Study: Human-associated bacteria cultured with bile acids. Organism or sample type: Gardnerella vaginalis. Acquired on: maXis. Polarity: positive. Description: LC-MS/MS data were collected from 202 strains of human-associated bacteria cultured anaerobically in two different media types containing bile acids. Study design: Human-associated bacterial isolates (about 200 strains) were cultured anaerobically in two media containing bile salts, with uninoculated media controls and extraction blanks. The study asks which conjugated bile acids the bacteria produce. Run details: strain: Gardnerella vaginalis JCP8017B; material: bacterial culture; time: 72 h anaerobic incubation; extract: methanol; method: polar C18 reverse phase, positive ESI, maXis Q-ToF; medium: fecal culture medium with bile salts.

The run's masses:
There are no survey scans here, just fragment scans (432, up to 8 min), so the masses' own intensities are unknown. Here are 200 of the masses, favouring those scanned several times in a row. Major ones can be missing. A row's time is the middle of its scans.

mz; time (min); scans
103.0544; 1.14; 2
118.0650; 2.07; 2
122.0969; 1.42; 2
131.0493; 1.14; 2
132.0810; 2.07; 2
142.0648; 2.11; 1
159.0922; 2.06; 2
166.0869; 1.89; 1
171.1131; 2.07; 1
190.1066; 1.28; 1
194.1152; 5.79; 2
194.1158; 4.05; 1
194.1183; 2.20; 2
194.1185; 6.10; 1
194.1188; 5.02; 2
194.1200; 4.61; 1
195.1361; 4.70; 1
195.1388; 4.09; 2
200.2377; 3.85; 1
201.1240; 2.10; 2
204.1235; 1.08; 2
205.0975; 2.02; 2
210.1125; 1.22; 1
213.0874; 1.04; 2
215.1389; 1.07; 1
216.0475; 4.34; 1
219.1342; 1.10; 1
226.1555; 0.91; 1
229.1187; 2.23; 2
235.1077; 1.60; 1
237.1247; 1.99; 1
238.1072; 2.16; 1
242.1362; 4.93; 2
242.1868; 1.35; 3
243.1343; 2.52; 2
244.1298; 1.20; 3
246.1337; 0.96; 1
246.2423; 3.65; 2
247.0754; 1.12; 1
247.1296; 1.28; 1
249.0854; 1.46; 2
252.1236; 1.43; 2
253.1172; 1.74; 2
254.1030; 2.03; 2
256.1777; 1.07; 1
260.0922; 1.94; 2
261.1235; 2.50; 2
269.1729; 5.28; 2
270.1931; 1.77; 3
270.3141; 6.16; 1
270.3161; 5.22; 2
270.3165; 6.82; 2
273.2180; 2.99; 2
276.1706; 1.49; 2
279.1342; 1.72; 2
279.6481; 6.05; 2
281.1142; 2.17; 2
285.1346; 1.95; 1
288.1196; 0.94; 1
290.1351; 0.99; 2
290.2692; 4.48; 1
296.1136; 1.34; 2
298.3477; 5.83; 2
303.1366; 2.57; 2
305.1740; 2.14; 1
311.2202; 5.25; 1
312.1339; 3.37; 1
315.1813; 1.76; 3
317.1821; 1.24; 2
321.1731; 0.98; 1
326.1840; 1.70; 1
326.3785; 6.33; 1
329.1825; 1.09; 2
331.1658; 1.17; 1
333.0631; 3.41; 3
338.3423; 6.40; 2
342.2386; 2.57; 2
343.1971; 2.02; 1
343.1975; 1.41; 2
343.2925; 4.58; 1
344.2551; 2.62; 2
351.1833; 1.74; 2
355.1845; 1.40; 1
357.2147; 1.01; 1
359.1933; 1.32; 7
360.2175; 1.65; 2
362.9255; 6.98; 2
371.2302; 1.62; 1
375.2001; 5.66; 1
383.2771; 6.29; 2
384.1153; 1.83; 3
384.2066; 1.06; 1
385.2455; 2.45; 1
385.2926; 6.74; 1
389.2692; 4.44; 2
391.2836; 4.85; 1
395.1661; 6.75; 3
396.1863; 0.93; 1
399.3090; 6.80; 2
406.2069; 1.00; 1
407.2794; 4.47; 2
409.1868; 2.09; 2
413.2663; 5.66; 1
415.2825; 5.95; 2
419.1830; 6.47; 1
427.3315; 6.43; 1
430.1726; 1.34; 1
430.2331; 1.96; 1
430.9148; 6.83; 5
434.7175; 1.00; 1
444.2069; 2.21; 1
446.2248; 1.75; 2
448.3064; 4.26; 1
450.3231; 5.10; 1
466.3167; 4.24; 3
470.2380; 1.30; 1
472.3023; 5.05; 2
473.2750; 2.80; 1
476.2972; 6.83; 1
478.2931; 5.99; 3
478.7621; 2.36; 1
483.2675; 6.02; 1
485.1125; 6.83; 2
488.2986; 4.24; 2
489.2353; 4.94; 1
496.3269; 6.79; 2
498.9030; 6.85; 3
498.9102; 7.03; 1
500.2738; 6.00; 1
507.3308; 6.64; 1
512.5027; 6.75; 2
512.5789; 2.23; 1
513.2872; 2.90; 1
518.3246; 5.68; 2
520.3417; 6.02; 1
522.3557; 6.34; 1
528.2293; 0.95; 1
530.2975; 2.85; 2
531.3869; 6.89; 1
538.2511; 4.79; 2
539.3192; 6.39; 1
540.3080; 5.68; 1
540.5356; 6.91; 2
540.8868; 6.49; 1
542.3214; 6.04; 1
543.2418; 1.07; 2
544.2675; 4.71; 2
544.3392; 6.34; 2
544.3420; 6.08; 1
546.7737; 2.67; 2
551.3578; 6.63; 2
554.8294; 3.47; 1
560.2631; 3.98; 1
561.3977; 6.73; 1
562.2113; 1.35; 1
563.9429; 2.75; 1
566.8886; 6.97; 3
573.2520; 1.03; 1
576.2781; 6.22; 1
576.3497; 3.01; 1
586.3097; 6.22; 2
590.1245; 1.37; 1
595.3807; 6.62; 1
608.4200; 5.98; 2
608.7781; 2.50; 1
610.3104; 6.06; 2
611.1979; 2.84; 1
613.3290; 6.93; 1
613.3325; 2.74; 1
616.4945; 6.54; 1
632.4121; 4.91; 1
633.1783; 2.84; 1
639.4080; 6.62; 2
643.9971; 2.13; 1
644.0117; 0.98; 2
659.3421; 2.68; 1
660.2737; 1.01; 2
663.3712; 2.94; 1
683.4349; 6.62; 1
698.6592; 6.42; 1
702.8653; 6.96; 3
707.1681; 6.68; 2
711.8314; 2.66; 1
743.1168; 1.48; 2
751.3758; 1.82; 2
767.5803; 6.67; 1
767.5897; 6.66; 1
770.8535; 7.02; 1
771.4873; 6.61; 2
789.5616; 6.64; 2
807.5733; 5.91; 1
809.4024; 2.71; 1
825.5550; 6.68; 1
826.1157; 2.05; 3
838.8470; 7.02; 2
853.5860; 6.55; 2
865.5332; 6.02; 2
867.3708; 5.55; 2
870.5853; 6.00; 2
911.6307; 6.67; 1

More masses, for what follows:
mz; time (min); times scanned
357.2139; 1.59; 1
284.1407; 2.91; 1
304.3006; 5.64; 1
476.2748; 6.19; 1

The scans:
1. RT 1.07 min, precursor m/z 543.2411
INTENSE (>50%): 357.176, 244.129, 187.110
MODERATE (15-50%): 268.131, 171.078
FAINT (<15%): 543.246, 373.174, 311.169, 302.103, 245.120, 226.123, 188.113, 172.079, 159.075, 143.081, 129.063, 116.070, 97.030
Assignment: C22H35N6O10+; most likely C22H34N6O10 as [M+H]+. No structure assigned. A better scan would help confirm this.
Annotated peaks: m/z 116.070 C5H10NO2+; m/z 143.081 C6H11N2O2+; m/z 171.078 C7H11N2O3+; m/z 187.110 C11H13N3+•; m/z 226.123 C15H16NO+; m/z 244.129 C10H18N3O4+; m/z 302.103 C16H16NO5+; m/z 543.246 C22H35N6O10+ (precursor)

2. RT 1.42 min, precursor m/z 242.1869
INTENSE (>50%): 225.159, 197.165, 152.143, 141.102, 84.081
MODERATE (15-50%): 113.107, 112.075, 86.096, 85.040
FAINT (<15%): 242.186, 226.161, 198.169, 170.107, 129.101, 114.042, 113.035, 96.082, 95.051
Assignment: C12H24N3O2+; most likely C12H23N3O2 as [M+H]+. No structure assigned.
Annotated peaks: m/z 84.081 C5H10N+ (C7H14N2O2 lost); m/z 85.040 C3H5N2O+ (C9H19NO lost); m/z 86.096 C5H12N+ (C7H12N2O2 lost); m/z 96.082 C6H10N+ (C6H14N2O2 lost); m/z 112.075 C6H10NO+ (C6H14N2O lost); m/z 113.035 C4H5N2O2+ (C8H19N lost); m/z 113.107 C6H13N2+ (C6H11NO2 lost); m/z 141.102 C7H13N2O+ (C5H11NO lost); m/z 152.143 C10H18N+ (C2H6N2O2 lost); m/z 197.165 C11H21N2O+ (CH3NO lost); m/z 225.159 C12H21N2O2+ (NH3 lost); m/z 242.186 C12H24N3O2+ (precursor)
Possible structures for C12H23N3O2 [M+H]+ (probability): 0.27 3-(4-aminobutyl)-6-(2-methylpropyl)piperazine-2,5-dione, CC(C)CC1NC(=O)C(CCCCN)NC1=O; 0.08 3-(4-aminobutyl)-6-[(2S)-butan-2-yl]piperazine-2,5-dione, CCC(C)C1NC(=O)C(CCCCN)NC1=O (in silico); 0.65 none of these

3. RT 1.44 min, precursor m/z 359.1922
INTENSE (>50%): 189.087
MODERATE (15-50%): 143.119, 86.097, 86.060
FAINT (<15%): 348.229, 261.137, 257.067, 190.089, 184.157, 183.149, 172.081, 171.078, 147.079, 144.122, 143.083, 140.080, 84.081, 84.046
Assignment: C15H27N4O6+; most likely C15H26N4O6 as [M+H]+. No structure assigned. Class: Carboxylic acids and derivatives.
Annotated peaks: m/z 86.060 C4H8NO+; m/z 86.097 C5H12N+; m/z 143.119 C7H15N2O+; m/z 183.149 C10H19N2O+ (C5H8N2O5 lost); m/z 189.087 C7H13N2O4+ (C8H14N2O2 lost)
Possible structures for C15H26N4O6 [M+H]+ (probability): 0.10 CC(C)CC(NC(=O)CN)C(=O)N1CC(O)CC1C(=O)NCC(=O)O (in silico); 0.04 CCC(C)C(NC(=O)CN)C(=O)N1CC(O)CC1C(=O)NCC(=O)O (in silico); 0.86 none of these

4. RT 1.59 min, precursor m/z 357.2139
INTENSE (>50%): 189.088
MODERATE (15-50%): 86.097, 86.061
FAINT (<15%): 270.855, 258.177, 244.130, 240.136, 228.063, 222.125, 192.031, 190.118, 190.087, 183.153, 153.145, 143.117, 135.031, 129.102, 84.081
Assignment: [M+H]+ of C16H28N4O5; a weak lead is Ile-Pro-Gln, CCC(C)C(N)C(=O)N1CCCC1C(=O)NC(CCC(N)=O)C(=O)O or something close to it. A better scan would help confirm this.
Annotated peaks: m/z 84.081 C5H10N+; m/z 86.061 C4H8NO+; m/z 86.097 C5H12N+; m/z 129.102 C6H13N2O+; m/z 143.117 C7H15N2O+; m/z 189.088 C7H13N2O4+ (C9H16N2O lost); m/z 190.087 C11H12NO2+; m/z 244.130 C10H18N3O4+ (C6H11NO lost)
Possible structures for C16H28N4O5 [M+H]+ (probability): 0.31 Ile-Pro-Gln, CCC(C)C(N)C(=O)N1CCCC1C(=O)NC(CCC(N)=O)C(=O)O; 0.16 Leu-Pro-Gln, CC(C)CC(N)C(=O)N1CCCC1C(=O)NC(CCC(N)=O)C(=O)O; 0.53 none of these

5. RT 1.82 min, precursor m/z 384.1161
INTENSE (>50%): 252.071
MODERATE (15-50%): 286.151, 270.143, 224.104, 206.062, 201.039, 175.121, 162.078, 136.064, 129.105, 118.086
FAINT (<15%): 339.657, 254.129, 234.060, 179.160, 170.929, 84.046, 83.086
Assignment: [M+H]+ of C14H17N5O8; probably S-N6-succinyladenosine, O=C(O)CC(Nc1ncnc2c1ncn2C1OC(CO)C(O)C1O)C(=O)O or a near isomer.

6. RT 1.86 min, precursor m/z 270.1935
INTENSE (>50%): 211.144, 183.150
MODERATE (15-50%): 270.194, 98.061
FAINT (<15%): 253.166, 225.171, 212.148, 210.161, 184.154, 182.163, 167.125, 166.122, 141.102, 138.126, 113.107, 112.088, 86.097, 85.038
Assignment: C12H24N5O2+; most likely C12H23N5O2 as [M+H]+. No structure assigned.
Annotated peaks: m/z 86.097 C5H12N+ (C7H12N4O2 lost); m/z 98.061 C5H8NO+ (C7H16N4O lost); m/z 113.107 C6H13N2+ (C6H11N3O2 lost); m/z 141.102 C7H13N2O+ (C5H11N3O lost); m/z 183.150 C10H19N2O+ (C2H5N3O lost); m/z 211.144 C11H19N2O2+ (CH5N3 lost); m/z 253.166 C12H21N4O2+ (NH3 lost); m/z 270.194 C12H24N5O2+ (precursor)
Possible structures for C12H23N5O2 [M+H]+ (probability): 0.44 cyclo(L-Leu-Arg), CC(C)CC1NC(=O)C(CCCNC(=N)N)NC1=O; 0.07 CCC(C)C1NC(=O)C(CCCNC(=N)N)NC1=O (in silico); 0.49 none of these

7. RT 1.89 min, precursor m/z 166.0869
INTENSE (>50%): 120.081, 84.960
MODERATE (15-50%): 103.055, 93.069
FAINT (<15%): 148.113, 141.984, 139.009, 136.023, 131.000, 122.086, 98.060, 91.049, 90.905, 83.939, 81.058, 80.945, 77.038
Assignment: [M+H]+ of C9H11NO2, probably Phenylalanine, NC(Cc1ccccc1)C(=O)O. A better scan would help confirm this.
Annotated peaks: m/z 77.038 C6H5+ phenyl; m/z 93.069 C7H9+ from *Cc1ccccc1; m/z 98.060 C5H8NO+ (C4H4O lost); m/z 103.055 C8H7+ (CH5NO2 lost); m/z 120.081 C8H10N+ phenylalanine immonium
Possible structures for C9H11NO2 [M+H]+ (probability): 0.75 Phenylalanine, NC(Cc1ccccc1)C(=O)O; 0.25 none of these

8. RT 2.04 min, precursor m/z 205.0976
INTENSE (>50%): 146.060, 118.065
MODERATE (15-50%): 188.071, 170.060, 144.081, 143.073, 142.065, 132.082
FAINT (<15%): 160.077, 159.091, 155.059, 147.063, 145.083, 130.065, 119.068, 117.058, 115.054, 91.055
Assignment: Putatively Tryptophan (C11H12N2O2, [M+H]+): c1(CC(N)C(=O)O)c[nH]c2ccccc12.
Annotated peaks: m/z 91.055 C7H7+ (C4H6N2O2 lost); m/z 115.054 C9H7+ (C2H6N2O2 lost); m/z 118.065 C8H8N+ from *c1c[nH]c2ccccc12; m/z 130.065 C9H8N+ indolylmethyl (quinolinium); m/z 132.082 C9H10N+ from *Cc1c[nH]c2ccccc12; m/z 142.065 C10H8N+ (CH5NO2 lost); m/z 143.073 C10H9N+•; m/z 144.081 C10H10N+ (CH3NO2 lost); m/z 146.060 C9H8NO+ (C2H5NO lost); m/z 159.091 C10H11N2+ tryptophan immonium; m/z 170.060 C11H8NO+ (H2O + NH3 lost); m/z 188.071 C11H10NO2+ (NH3 lost)

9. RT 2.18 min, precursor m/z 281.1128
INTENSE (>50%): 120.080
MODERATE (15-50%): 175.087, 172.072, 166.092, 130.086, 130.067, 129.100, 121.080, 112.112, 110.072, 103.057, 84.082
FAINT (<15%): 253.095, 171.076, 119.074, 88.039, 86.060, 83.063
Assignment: [M+H]+ of C13H16N2O5; a weak lead is Asp-Phe, NC(CC(=O)O)C(=O)NC(Cc1ccccc1)C(=O)O or something close to it. Class: Carboxylic acids and derivatives.
Annotated peaks: m/z 86.060 C4H8NO+ (C9H9NO4 lost); m/z 88.039 C3H6NO2+ (C10H11NO3 lost); m/z 112.112 C7H14N+ (C6H3NO5 lost); m/z 119.074 C8H9N+•; m/z 120.080 C8H10N+ (C5H7NO5 lost); m/z 130.086 C6H12NO2+ (C7H5NO3 lost); m/z 171.076 C7H11N2O3+ (C6H6O2 lost); m/z 175.087 C10H11N2O+ (C3H6O4 lost); m/z 253.095 C12H15NO5+•

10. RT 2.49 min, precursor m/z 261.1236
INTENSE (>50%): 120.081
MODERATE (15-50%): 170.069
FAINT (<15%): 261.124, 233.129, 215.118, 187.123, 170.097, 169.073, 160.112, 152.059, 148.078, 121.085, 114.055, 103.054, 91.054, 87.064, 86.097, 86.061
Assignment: Tentative: cyclo(Phe-4-Hyp) (C14H16N2O3, [M+H]+), O=C1NC(Cc2ccccc2)C(=O)N2CC(O)CC12, or a close isomer. The isomer cyclo(-L-Phe-D-6-Hyp) (O=C1C(Cc2ccccc2)NC(=O)C2(O)CCCN12) fits about as well.
Annotated peaks: m/z 103.054 C8H7+ (C6H10N2O3 lost); m/z 114.055 C5H8NO2+ (C9H9NO lost); m/z 120.081 C8H10N+ (C6H7NO3 lost); m/z 170.069 C7H10N2O3+•; m/z 187.123 C12H15N2+ (C2H2O3 lost); m/z 215.118 C13H15N2O+ (CH2O2 lost); m/z 233.129 C13H17N2O2+ (CO lost); m/z 261.124 C14H17N2O3+ (precursor)

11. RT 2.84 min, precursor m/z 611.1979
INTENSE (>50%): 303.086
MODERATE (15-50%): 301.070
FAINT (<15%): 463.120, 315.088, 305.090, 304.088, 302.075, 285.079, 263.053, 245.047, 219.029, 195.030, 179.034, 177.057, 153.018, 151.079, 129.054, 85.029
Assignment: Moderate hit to Hesperidin, COc1ccc(C2CC(=O)c3c(O)cc(OC4OC(COC5OC(C)C(O)C(O)C5O)C(O)C(O)C4O)cc3O2)cc1O; C28H34O15 as [M+H]+. The formula is firmer than the structure. Could also be Neohesperidin (COc1ccc(C2CC(=O)c3c(O)cc(OC4OC(CO)C(O)C(O)C4OC4OC(C)C(O)C(O)C4O)cc3O2)cc1O).
Annotated peaks: m/z 85.029 C4H5O2+; m/z 129.054 C6H9O3+; m/z 153.018 C7H5O4+; m/z 179.034 C9H7O4+; m/z 219.029 C11H7O5+; m/z 301.070 C16H13O6+; m/z 303.086 C16H15O6+

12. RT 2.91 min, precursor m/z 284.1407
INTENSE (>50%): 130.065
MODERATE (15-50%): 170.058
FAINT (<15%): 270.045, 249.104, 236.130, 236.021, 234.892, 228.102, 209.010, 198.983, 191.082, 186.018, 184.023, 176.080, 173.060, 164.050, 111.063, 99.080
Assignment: [M+H]+ of C16H17N3O2; a weak lead is cyclo(L-Trp-L-Pro), O=C1NC(Cc2c[nH]c3ccccc23)C(=O)N2CCCC12 or something close to it.
Annotated peaks: m/z 99.080 C6H11O+ (C10H7N3O lost); m/z 130.065 C9H8N+ (C7H10N2O2 lost); m/z 173.060 C11H9O2+ (C5H9N3 lost); m/z 191.082 C10H11N2O2+ (C6H7N lost); m/z 228.102 C14H14NO2+ (C2H4N2 lost)
Possible structures for C16H17N3O2 [M+H]+ (probability): 0.36 cyclo(L-Trp-L-Pro), O=C1NC(Cc2c[nH]c3ccccc23)C(=O)N2CCCC12; 0.64 none of these

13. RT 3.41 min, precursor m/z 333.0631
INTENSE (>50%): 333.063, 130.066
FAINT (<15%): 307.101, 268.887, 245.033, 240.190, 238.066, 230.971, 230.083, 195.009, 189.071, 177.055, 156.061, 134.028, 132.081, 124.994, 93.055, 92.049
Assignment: [M+Na]+ of C12H14N4O4S; probably Sulfadimethoxine, COc1cc(NS(=O)(=O)c2ccc(N)cc2)nc(OC)n1 or a near isomer. This ion alone may not settle the call.
Annotated peaks: m/z 92.049 C6H6N+; m/z 93.055 C3H9O3+; m/z 124.994 C5H3NOS+•; m/z 130.066 C9H8N+; m/z 132.081 C9H10N+; m/z 134.028 C4H8NO2S+ (C8H6N3NaO2 lost); m/z 177.055 C10H9O3+ (C2H5N4NaOS lost); m/z 189.071 C10H14NaS+ (C2N4O4 lost); m/z 195.009 C7H8NaO3S+ (C5H6N4O lost); m/z 238.066 C10H12N3O2S+ (C2H2NNaO2 lost); m/z 245.033 C7H9N4O4S+ (C5H5Na lost); m/z 333.063 C12H14N4NaO4S+ (precursor)

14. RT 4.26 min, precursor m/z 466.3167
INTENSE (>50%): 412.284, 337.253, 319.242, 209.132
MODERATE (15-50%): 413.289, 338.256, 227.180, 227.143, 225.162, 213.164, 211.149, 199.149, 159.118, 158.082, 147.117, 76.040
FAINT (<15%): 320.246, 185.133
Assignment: Putatively glycocholic acid (C26H43NO6, [M+H]+): C1CC(C(C)CCC(=O)NCC(=O)O)C2(C)C(O)CC3C(C(O)CC4CC(O)CCC43C)C12.
Annotated peaks: m/z 147.117 C11H15+; m/z 158.082 C7H12NO3+ from *C(C)CCC(=O)NCC(=O)O; m/z 159.118 C12H15+; m/z 185.133 C14H17+; m/z 199.149 C15H19+; m/z 209.132 C16H17+; m/z 211.149 C16H19+; m/z 213.164 C16H21+; m/z 227.143 C16H19O+; m/z 227.180 C17H23+; m/z 319.242 C24H31+; m/z 337.253 C24H33O+; m/z 412.284 C26H38NO3+ (3 H2O lost)

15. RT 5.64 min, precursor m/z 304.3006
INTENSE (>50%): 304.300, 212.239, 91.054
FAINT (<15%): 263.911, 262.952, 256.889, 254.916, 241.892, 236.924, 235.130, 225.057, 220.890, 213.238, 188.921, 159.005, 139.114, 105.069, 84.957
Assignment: [M]+ of C21H38N; probably Benzododecinium, CCCCCCCCCCCC[N+](C)(C)Cc1ccccc1 or a near isomer. A better scan would help confirm this.
Annotated peaks: m/z 91.054 C7H7+; m/z 105.069 C8H9+ (C13H29N lost); m/z 212.239 C14H30N+ (C7H8 lost); m/z 304.300 C21H38N+ (precursor)

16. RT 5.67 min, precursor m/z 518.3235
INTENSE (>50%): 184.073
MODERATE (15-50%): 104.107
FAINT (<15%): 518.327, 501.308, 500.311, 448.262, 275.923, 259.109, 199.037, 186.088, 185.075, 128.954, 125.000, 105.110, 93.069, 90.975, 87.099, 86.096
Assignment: lysophosphatidylcholine; LPC 18:3; C26H48NO7P; [M+H]+.
Annotated peaks: m/z 86.096 C5H12N+; m/z 104.107 C5H14NO+; m/z 125.000 C2H6O4P+; m/z 184.073 C5H15NO4P+; m/z 500.311 C26H47NO6P+ (H2O lost); m/z 518.327 C26H49NO7P+ (precursor)

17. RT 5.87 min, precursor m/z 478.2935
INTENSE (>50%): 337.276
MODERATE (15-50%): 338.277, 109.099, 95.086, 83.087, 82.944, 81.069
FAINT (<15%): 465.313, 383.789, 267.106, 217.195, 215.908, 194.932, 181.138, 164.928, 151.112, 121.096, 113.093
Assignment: Level 3: LPE 18:2 | C23H44NO7P | [M+H]+.
Annotated peaks: m/z 95.086 C7H11+; m/z 151.112 C10H15O+; m/z 217.195 C16H25+; m/z 337.276 C21H37O3+ (C2H8NO4P lost)

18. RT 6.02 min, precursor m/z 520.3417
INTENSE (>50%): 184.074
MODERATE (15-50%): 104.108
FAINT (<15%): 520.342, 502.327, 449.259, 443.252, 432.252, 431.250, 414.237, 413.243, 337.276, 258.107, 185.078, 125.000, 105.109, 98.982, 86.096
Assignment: lysophosphatidylcholine; LPC 18:2; C26H50NO7P; [M+H]+.
Annotated peaks: m/z 86.096 C5H12N+; m/z 104.108 C5H14NO+; m/z 125.000 C2H6O4P+; m/z 184.074 C5H15NO4P+; m/z 520.342 C26H51NO7P+ (precursor)

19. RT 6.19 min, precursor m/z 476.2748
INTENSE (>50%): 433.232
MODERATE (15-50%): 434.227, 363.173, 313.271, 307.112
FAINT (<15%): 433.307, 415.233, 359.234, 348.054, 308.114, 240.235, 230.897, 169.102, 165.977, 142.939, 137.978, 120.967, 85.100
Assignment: A weak lead: LPE 16:0, C21H44NO7P, [M+Na]+.

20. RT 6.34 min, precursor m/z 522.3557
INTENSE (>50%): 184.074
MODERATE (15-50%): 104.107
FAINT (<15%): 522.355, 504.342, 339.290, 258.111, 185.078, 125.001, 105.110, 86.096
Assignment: [M+H]+ of LPC 18:1, C26H52NO7P (rule-based lipid annotation). Double-bond position and branching are not determined.
Annotated peaks: m/z 86.096 C5H12N+; m/z 104.107 C5H14NO+; m/z 184.074 C5H15NO4P+; m/z 522.355 C26H53NO7P+ (precursor)

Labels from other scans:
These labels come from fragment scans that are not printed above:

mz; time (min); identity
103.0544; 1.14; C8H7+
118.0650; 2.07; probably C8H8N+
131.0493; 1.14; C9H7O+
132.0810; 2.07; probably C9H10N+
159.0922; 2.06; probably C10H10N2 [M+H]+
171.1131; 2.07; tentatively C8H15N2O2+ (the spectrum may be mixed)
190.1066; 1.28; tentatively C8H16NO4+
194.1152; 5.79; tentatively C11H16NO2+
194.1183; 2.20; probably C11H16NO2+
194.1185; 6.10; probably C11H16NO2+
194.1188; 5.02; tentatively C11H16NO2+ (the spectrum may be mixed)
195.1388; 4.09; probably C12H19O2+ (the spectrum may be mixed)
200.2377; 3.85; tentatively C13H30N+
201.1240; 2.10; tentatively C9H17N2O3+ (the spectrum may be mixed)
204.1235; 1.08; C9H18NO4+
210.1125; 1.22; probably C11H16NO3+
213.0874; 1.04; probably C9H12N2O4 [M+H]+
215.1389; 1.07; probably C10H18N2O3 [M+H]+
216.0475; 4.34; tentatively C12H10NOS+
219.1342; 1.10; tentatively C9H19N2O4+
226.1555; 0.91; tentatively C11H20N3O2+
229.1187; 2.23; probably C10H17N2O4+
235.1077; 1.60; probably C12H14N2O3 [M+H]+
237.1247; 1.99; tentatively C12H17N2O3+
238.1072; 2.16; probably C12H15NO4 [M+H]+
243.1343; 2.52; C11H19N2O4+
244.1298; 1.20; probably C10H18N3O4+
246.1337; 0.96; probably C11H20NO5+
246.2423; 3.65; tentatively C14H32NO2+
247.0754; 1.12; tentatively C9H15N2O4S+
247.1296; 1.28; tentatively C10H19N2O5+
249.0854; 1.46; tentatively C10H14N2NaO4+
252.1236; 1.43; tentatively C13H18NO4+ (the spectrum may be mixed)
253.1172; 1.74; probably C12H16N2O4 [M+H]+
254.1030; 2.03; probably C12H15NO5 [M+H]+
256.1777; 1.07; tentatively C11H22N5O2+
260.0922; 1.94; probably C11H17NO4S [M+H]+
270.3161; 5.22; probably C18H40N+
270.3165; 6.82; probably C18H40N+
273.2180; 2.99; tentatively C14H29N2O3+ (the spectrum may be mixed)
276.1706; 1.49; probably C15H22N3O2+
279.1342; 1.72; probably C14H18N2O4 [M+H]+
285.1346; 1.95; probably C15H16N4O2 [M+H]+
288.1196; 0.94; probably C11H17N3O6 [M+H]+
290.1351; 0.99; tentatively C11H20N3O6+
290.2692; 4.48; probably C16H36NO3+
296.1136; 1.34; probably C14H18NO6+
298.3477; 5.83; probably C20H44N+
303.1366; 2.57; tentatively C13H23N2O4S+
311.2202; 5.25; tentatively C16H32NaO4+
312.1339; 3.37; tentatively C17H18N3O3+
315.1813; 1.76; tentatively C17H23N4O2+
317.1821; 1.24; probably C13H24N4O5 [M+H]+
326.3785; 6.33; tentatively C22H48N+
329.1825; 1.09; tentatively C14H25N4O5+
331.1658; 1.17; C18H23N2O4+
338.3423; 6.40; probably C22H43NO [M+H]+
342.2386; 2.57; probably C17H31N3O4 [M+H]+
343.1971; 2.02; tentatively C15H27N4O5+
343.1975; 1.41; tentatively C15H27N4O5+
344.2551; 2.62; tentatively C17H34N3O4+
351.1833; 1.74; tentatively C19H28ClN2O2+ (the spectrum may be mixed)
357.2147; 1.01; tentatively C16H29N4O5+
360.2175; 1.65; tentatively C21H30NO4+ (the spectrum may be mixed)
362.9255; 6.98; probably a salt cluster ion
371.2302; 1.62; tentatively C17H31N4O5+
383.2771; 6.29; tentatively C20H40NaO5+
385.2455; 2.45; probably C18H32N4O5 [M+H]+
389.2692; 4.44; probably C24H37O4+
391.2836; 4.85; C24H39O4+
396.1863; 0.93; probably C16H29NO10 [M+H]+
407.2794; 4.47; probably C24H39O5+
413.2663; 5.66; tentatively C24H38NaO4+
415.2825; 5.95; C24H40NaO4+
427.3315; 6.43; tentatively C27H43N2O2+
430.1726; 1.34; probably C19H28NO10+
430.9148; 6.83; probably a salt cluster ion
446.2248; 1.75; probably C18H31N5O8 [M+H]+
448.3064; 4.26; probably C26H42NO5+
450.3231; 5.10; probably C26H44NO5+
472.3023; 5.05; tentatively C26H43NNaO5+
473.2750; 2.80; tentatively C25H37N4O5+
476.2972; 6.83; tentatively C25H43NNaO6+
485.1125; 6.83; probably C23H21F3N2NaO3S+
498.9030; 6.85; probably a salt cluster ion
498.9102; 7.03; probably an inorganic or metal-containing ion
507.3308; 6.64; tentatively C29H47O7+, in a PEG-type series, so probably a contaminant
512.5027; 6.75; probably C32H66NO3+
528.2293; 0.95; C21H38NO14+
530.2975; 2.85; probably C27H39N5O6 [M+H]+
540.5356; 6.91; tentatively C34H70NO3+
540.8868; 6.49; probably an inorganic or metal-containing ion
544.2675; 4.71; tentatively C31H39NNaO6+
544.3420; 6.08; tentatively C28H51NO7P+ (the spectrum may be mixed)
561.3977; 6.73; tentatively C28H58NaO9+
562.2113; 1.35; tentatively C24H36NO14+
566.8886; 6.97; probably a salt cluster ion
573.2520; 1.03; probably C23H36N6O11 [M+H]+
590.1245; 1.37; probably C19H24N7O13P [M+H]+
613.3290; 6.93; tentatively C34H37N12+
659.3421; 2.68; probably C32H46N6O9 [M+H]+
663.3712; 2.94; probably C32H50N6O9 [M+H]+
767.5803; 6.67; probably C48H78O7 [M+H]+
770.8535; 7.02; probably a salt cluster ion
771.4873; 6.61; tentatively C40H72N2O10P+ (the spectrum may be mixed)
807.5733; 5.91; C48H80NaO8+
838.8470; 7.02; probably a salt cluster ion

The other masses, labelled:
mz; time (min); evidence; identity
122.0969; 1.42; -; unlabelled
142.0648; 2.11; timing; probably [M+H-NH3]+ of the molecule that gives 159.0922 (C10H10N2)
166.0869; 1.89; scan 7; likely Phenylalanine, C9H11NO2 [M+H]+
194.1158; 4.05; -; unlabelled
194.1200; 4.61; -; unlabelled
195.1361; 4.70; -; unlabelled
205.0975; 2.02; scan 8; putatively Tryptophan, C11H12N2O2 [M+H]+
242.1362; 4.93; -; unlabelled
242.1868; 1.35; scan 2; probably C12H23N3O2 [M+H]+
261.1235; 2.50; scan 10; tentatively cyclo(Phe-4-Hyp) or an isomer, C14H16N2O3 [M+H]+
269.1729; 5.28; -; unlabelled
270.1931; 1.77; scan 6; probably C12H23N5O2 [M+H]+
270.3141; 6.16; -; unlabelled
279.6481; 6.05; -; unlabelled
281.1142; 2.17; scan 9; tentatively Asp-Phe or an isomer, C13H16N2O5 [M+H]+
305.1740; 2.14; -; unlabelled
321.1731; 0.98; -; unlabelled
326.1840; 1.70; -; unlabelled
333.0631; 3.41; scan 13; likely Sulfadimethoxine or an isomer, C12H14N4O4S [M+Na]+, often an added standard
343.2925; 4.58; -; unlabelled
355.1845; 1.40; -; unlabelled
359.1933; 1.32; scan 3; probably C15H26N4O6 [M+H]+
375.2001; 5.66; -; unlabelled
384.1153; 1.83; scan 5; likely S-N6-succinyladenosine or an isomer, C14H17N5O8 [M+H]+
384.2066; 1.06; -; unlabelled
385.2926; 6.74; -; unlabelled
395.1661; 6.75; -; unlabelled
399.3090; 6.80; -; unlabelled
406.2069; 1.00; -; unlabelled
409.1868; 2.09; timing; probably [2M+H]+ of the molecule that gives 205.0975 (putatively Tryptophan)
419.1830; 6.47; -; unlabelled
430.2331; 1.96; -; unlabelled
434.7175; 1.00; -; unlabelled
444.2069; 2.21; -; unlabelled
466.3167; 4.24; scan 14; putatively glycocholic acid, C26H43NO6 [M+H]+
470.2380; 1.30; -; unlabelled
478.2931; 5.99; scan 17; LPE 18:2, C23H44NO7P [M+H]+
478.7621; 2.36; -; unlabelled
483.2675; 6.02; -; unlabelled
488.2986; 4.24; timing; probably [M+Na]+ of the molecule that gives 466.3167 (putatively glycocholic acid)
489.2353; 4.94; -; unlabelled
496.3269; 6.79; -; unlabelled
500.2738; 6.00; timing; probably [M+Na]+ of the molecule that gives 478.2931 (LPE 18:2)
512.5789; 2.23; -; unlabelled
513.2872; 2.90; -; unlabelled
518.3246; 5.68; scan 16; LPC 18:3, C26H48NO7P [M+H]+
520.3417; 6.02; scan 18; LPC 18:2, C26H50NO7P [M+H]+
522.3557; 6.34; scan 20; LPC 18:1, C26H52NO7P [M+H]+
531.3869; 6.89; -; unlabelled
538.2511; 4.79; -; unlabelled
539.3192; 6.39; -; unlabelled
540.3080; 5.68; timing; probably [M+Na]+ of the molecule that gives 518.3246 (LPC 18:3)
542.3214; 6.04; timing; probably [M+Na]+ of the molecule that gives 520.3417 (LPC 18:2)
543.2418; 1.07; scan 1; probably C22H34N6O10 [M+H]+
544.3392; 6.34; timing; probably [M+Na]+ of the molecule that gives 522.3557 (LPC 18:1)
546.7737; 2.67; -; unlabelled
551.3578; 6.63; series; probably a PEG-type polymer or detergent, one of a series 44.026 Da apart in neutral mass
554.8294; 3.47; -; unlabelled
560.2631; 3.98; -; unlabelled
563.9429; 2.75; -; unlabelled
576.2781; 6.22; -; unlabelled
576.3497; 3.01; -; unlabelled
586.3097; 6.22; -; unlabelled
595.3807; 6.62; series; probably a PEG-type polymer or detergent, one of a series 44.026 Da apart in neutral mass
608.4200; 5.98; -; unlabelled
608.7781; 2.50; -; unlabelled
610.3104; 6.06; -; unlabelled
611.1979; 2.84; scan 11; tentatively Hesperidin or an isomer, C28H34O15 [M+H]+
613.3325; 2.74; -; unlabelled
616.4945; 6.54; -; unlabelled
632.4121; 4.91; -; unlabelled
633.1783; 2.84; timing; probably [M+Na]+ of the molecule that gives 611.1979 (tentatively Hesperidin or an isomer)
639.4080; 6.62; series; probably a PEG-type polymer or detergent, one of a series 44.026 Da apart in neutral mass
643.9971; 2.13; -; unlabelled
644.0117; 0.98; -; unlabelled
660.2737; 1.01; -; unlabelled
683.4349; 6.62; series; probably a PEG-type polymer or detergent, one of a series 44.026 Da apart in neutral mass
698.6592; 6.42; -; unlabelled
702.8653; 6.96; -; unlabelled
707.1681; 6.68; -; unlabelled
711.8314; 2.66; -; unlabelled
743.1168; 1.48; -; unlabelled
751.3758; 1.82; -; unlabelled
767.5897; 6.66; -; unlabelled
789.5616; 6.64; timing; probably [M+Na]+ of the molecule that gives 767.5803 (C48H78O7)
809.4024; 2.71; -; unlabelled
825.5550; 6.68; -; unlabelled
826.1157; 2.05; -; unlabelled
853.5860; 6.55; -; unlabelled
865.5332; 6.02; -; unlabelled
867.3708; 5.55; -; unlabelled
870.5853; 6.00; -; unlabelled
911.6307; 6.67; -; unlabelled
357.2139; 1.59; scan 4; tentatively Ile-Pro-Gln or an isomer, C16H28N4O5 [M+H]+
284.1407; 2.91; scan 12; tentatively cyclo(L-Trp-L-Pro) or an isomer, C16H17N3O2 [M+H]+
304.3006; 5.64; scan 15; likely Benzododecinium or an isomer, C21H38N [M]+, usually a lab contaminant
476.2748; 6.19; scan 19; tentatively LPE 16:0, C21H44NO7P [M+Na]+

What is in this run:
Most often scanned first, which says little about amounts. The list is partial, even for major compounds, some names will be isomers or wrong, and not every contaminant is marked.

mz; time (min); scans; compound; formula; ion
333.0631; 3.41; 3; likely Sulfadimethoxine or an isomer, often an added standard; C12H14N4O4S; [M+Na]+
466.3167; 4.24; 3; putatively glycocholic acid; C26H43NO6; [M+H]+
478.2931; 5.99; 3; LPE 18:2; C23H44NO7P; [M+H]+
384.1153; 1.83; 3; likely S-N6-succinyladenosine or an isomer; C14H17N5O8; [M+H]+
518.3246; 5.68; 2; LPC 18:3; C26H48NO7P; [M+H]+
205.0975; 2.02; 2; putatively Tryptophan; C11H12N2O2; [M+H]+
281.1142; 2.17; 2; tentatively Asp-Phe or an isomer; C13H16N2O5; [M+H]+
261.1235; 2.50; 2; tentatively cyclo(Phe-4-Hyp) or an isomer; C14H16N2O3; [M+H]+
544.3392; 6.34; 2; LPC 18:1; C26H52NO7P; probably [M+Na]+
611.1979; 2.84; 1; tentatively Hesperidin or an isomer; C28H34O15; [M+H]+
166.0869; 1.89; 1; likely Phenylalanine; C9H11NO2; [M+H]+
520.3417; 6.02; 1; LPC 18:2; C26H50NO7P; [M+H]+
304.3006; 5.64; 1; likely Benzododecinium or an isomer, usually a lab contaminant; C21H38N; [M]+
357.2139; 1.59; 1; tentatively Ile-Pro-Gln or an isomer; C16H28N4O5; [M+H]+
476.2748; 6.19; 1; tentatively LPE 16:0; C21H44NO7P; [M+Na]+
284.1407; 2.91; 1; tentatively cyclo(L-Trp-L-Pro) or an isomer; C16H17N3O2; [M+H]+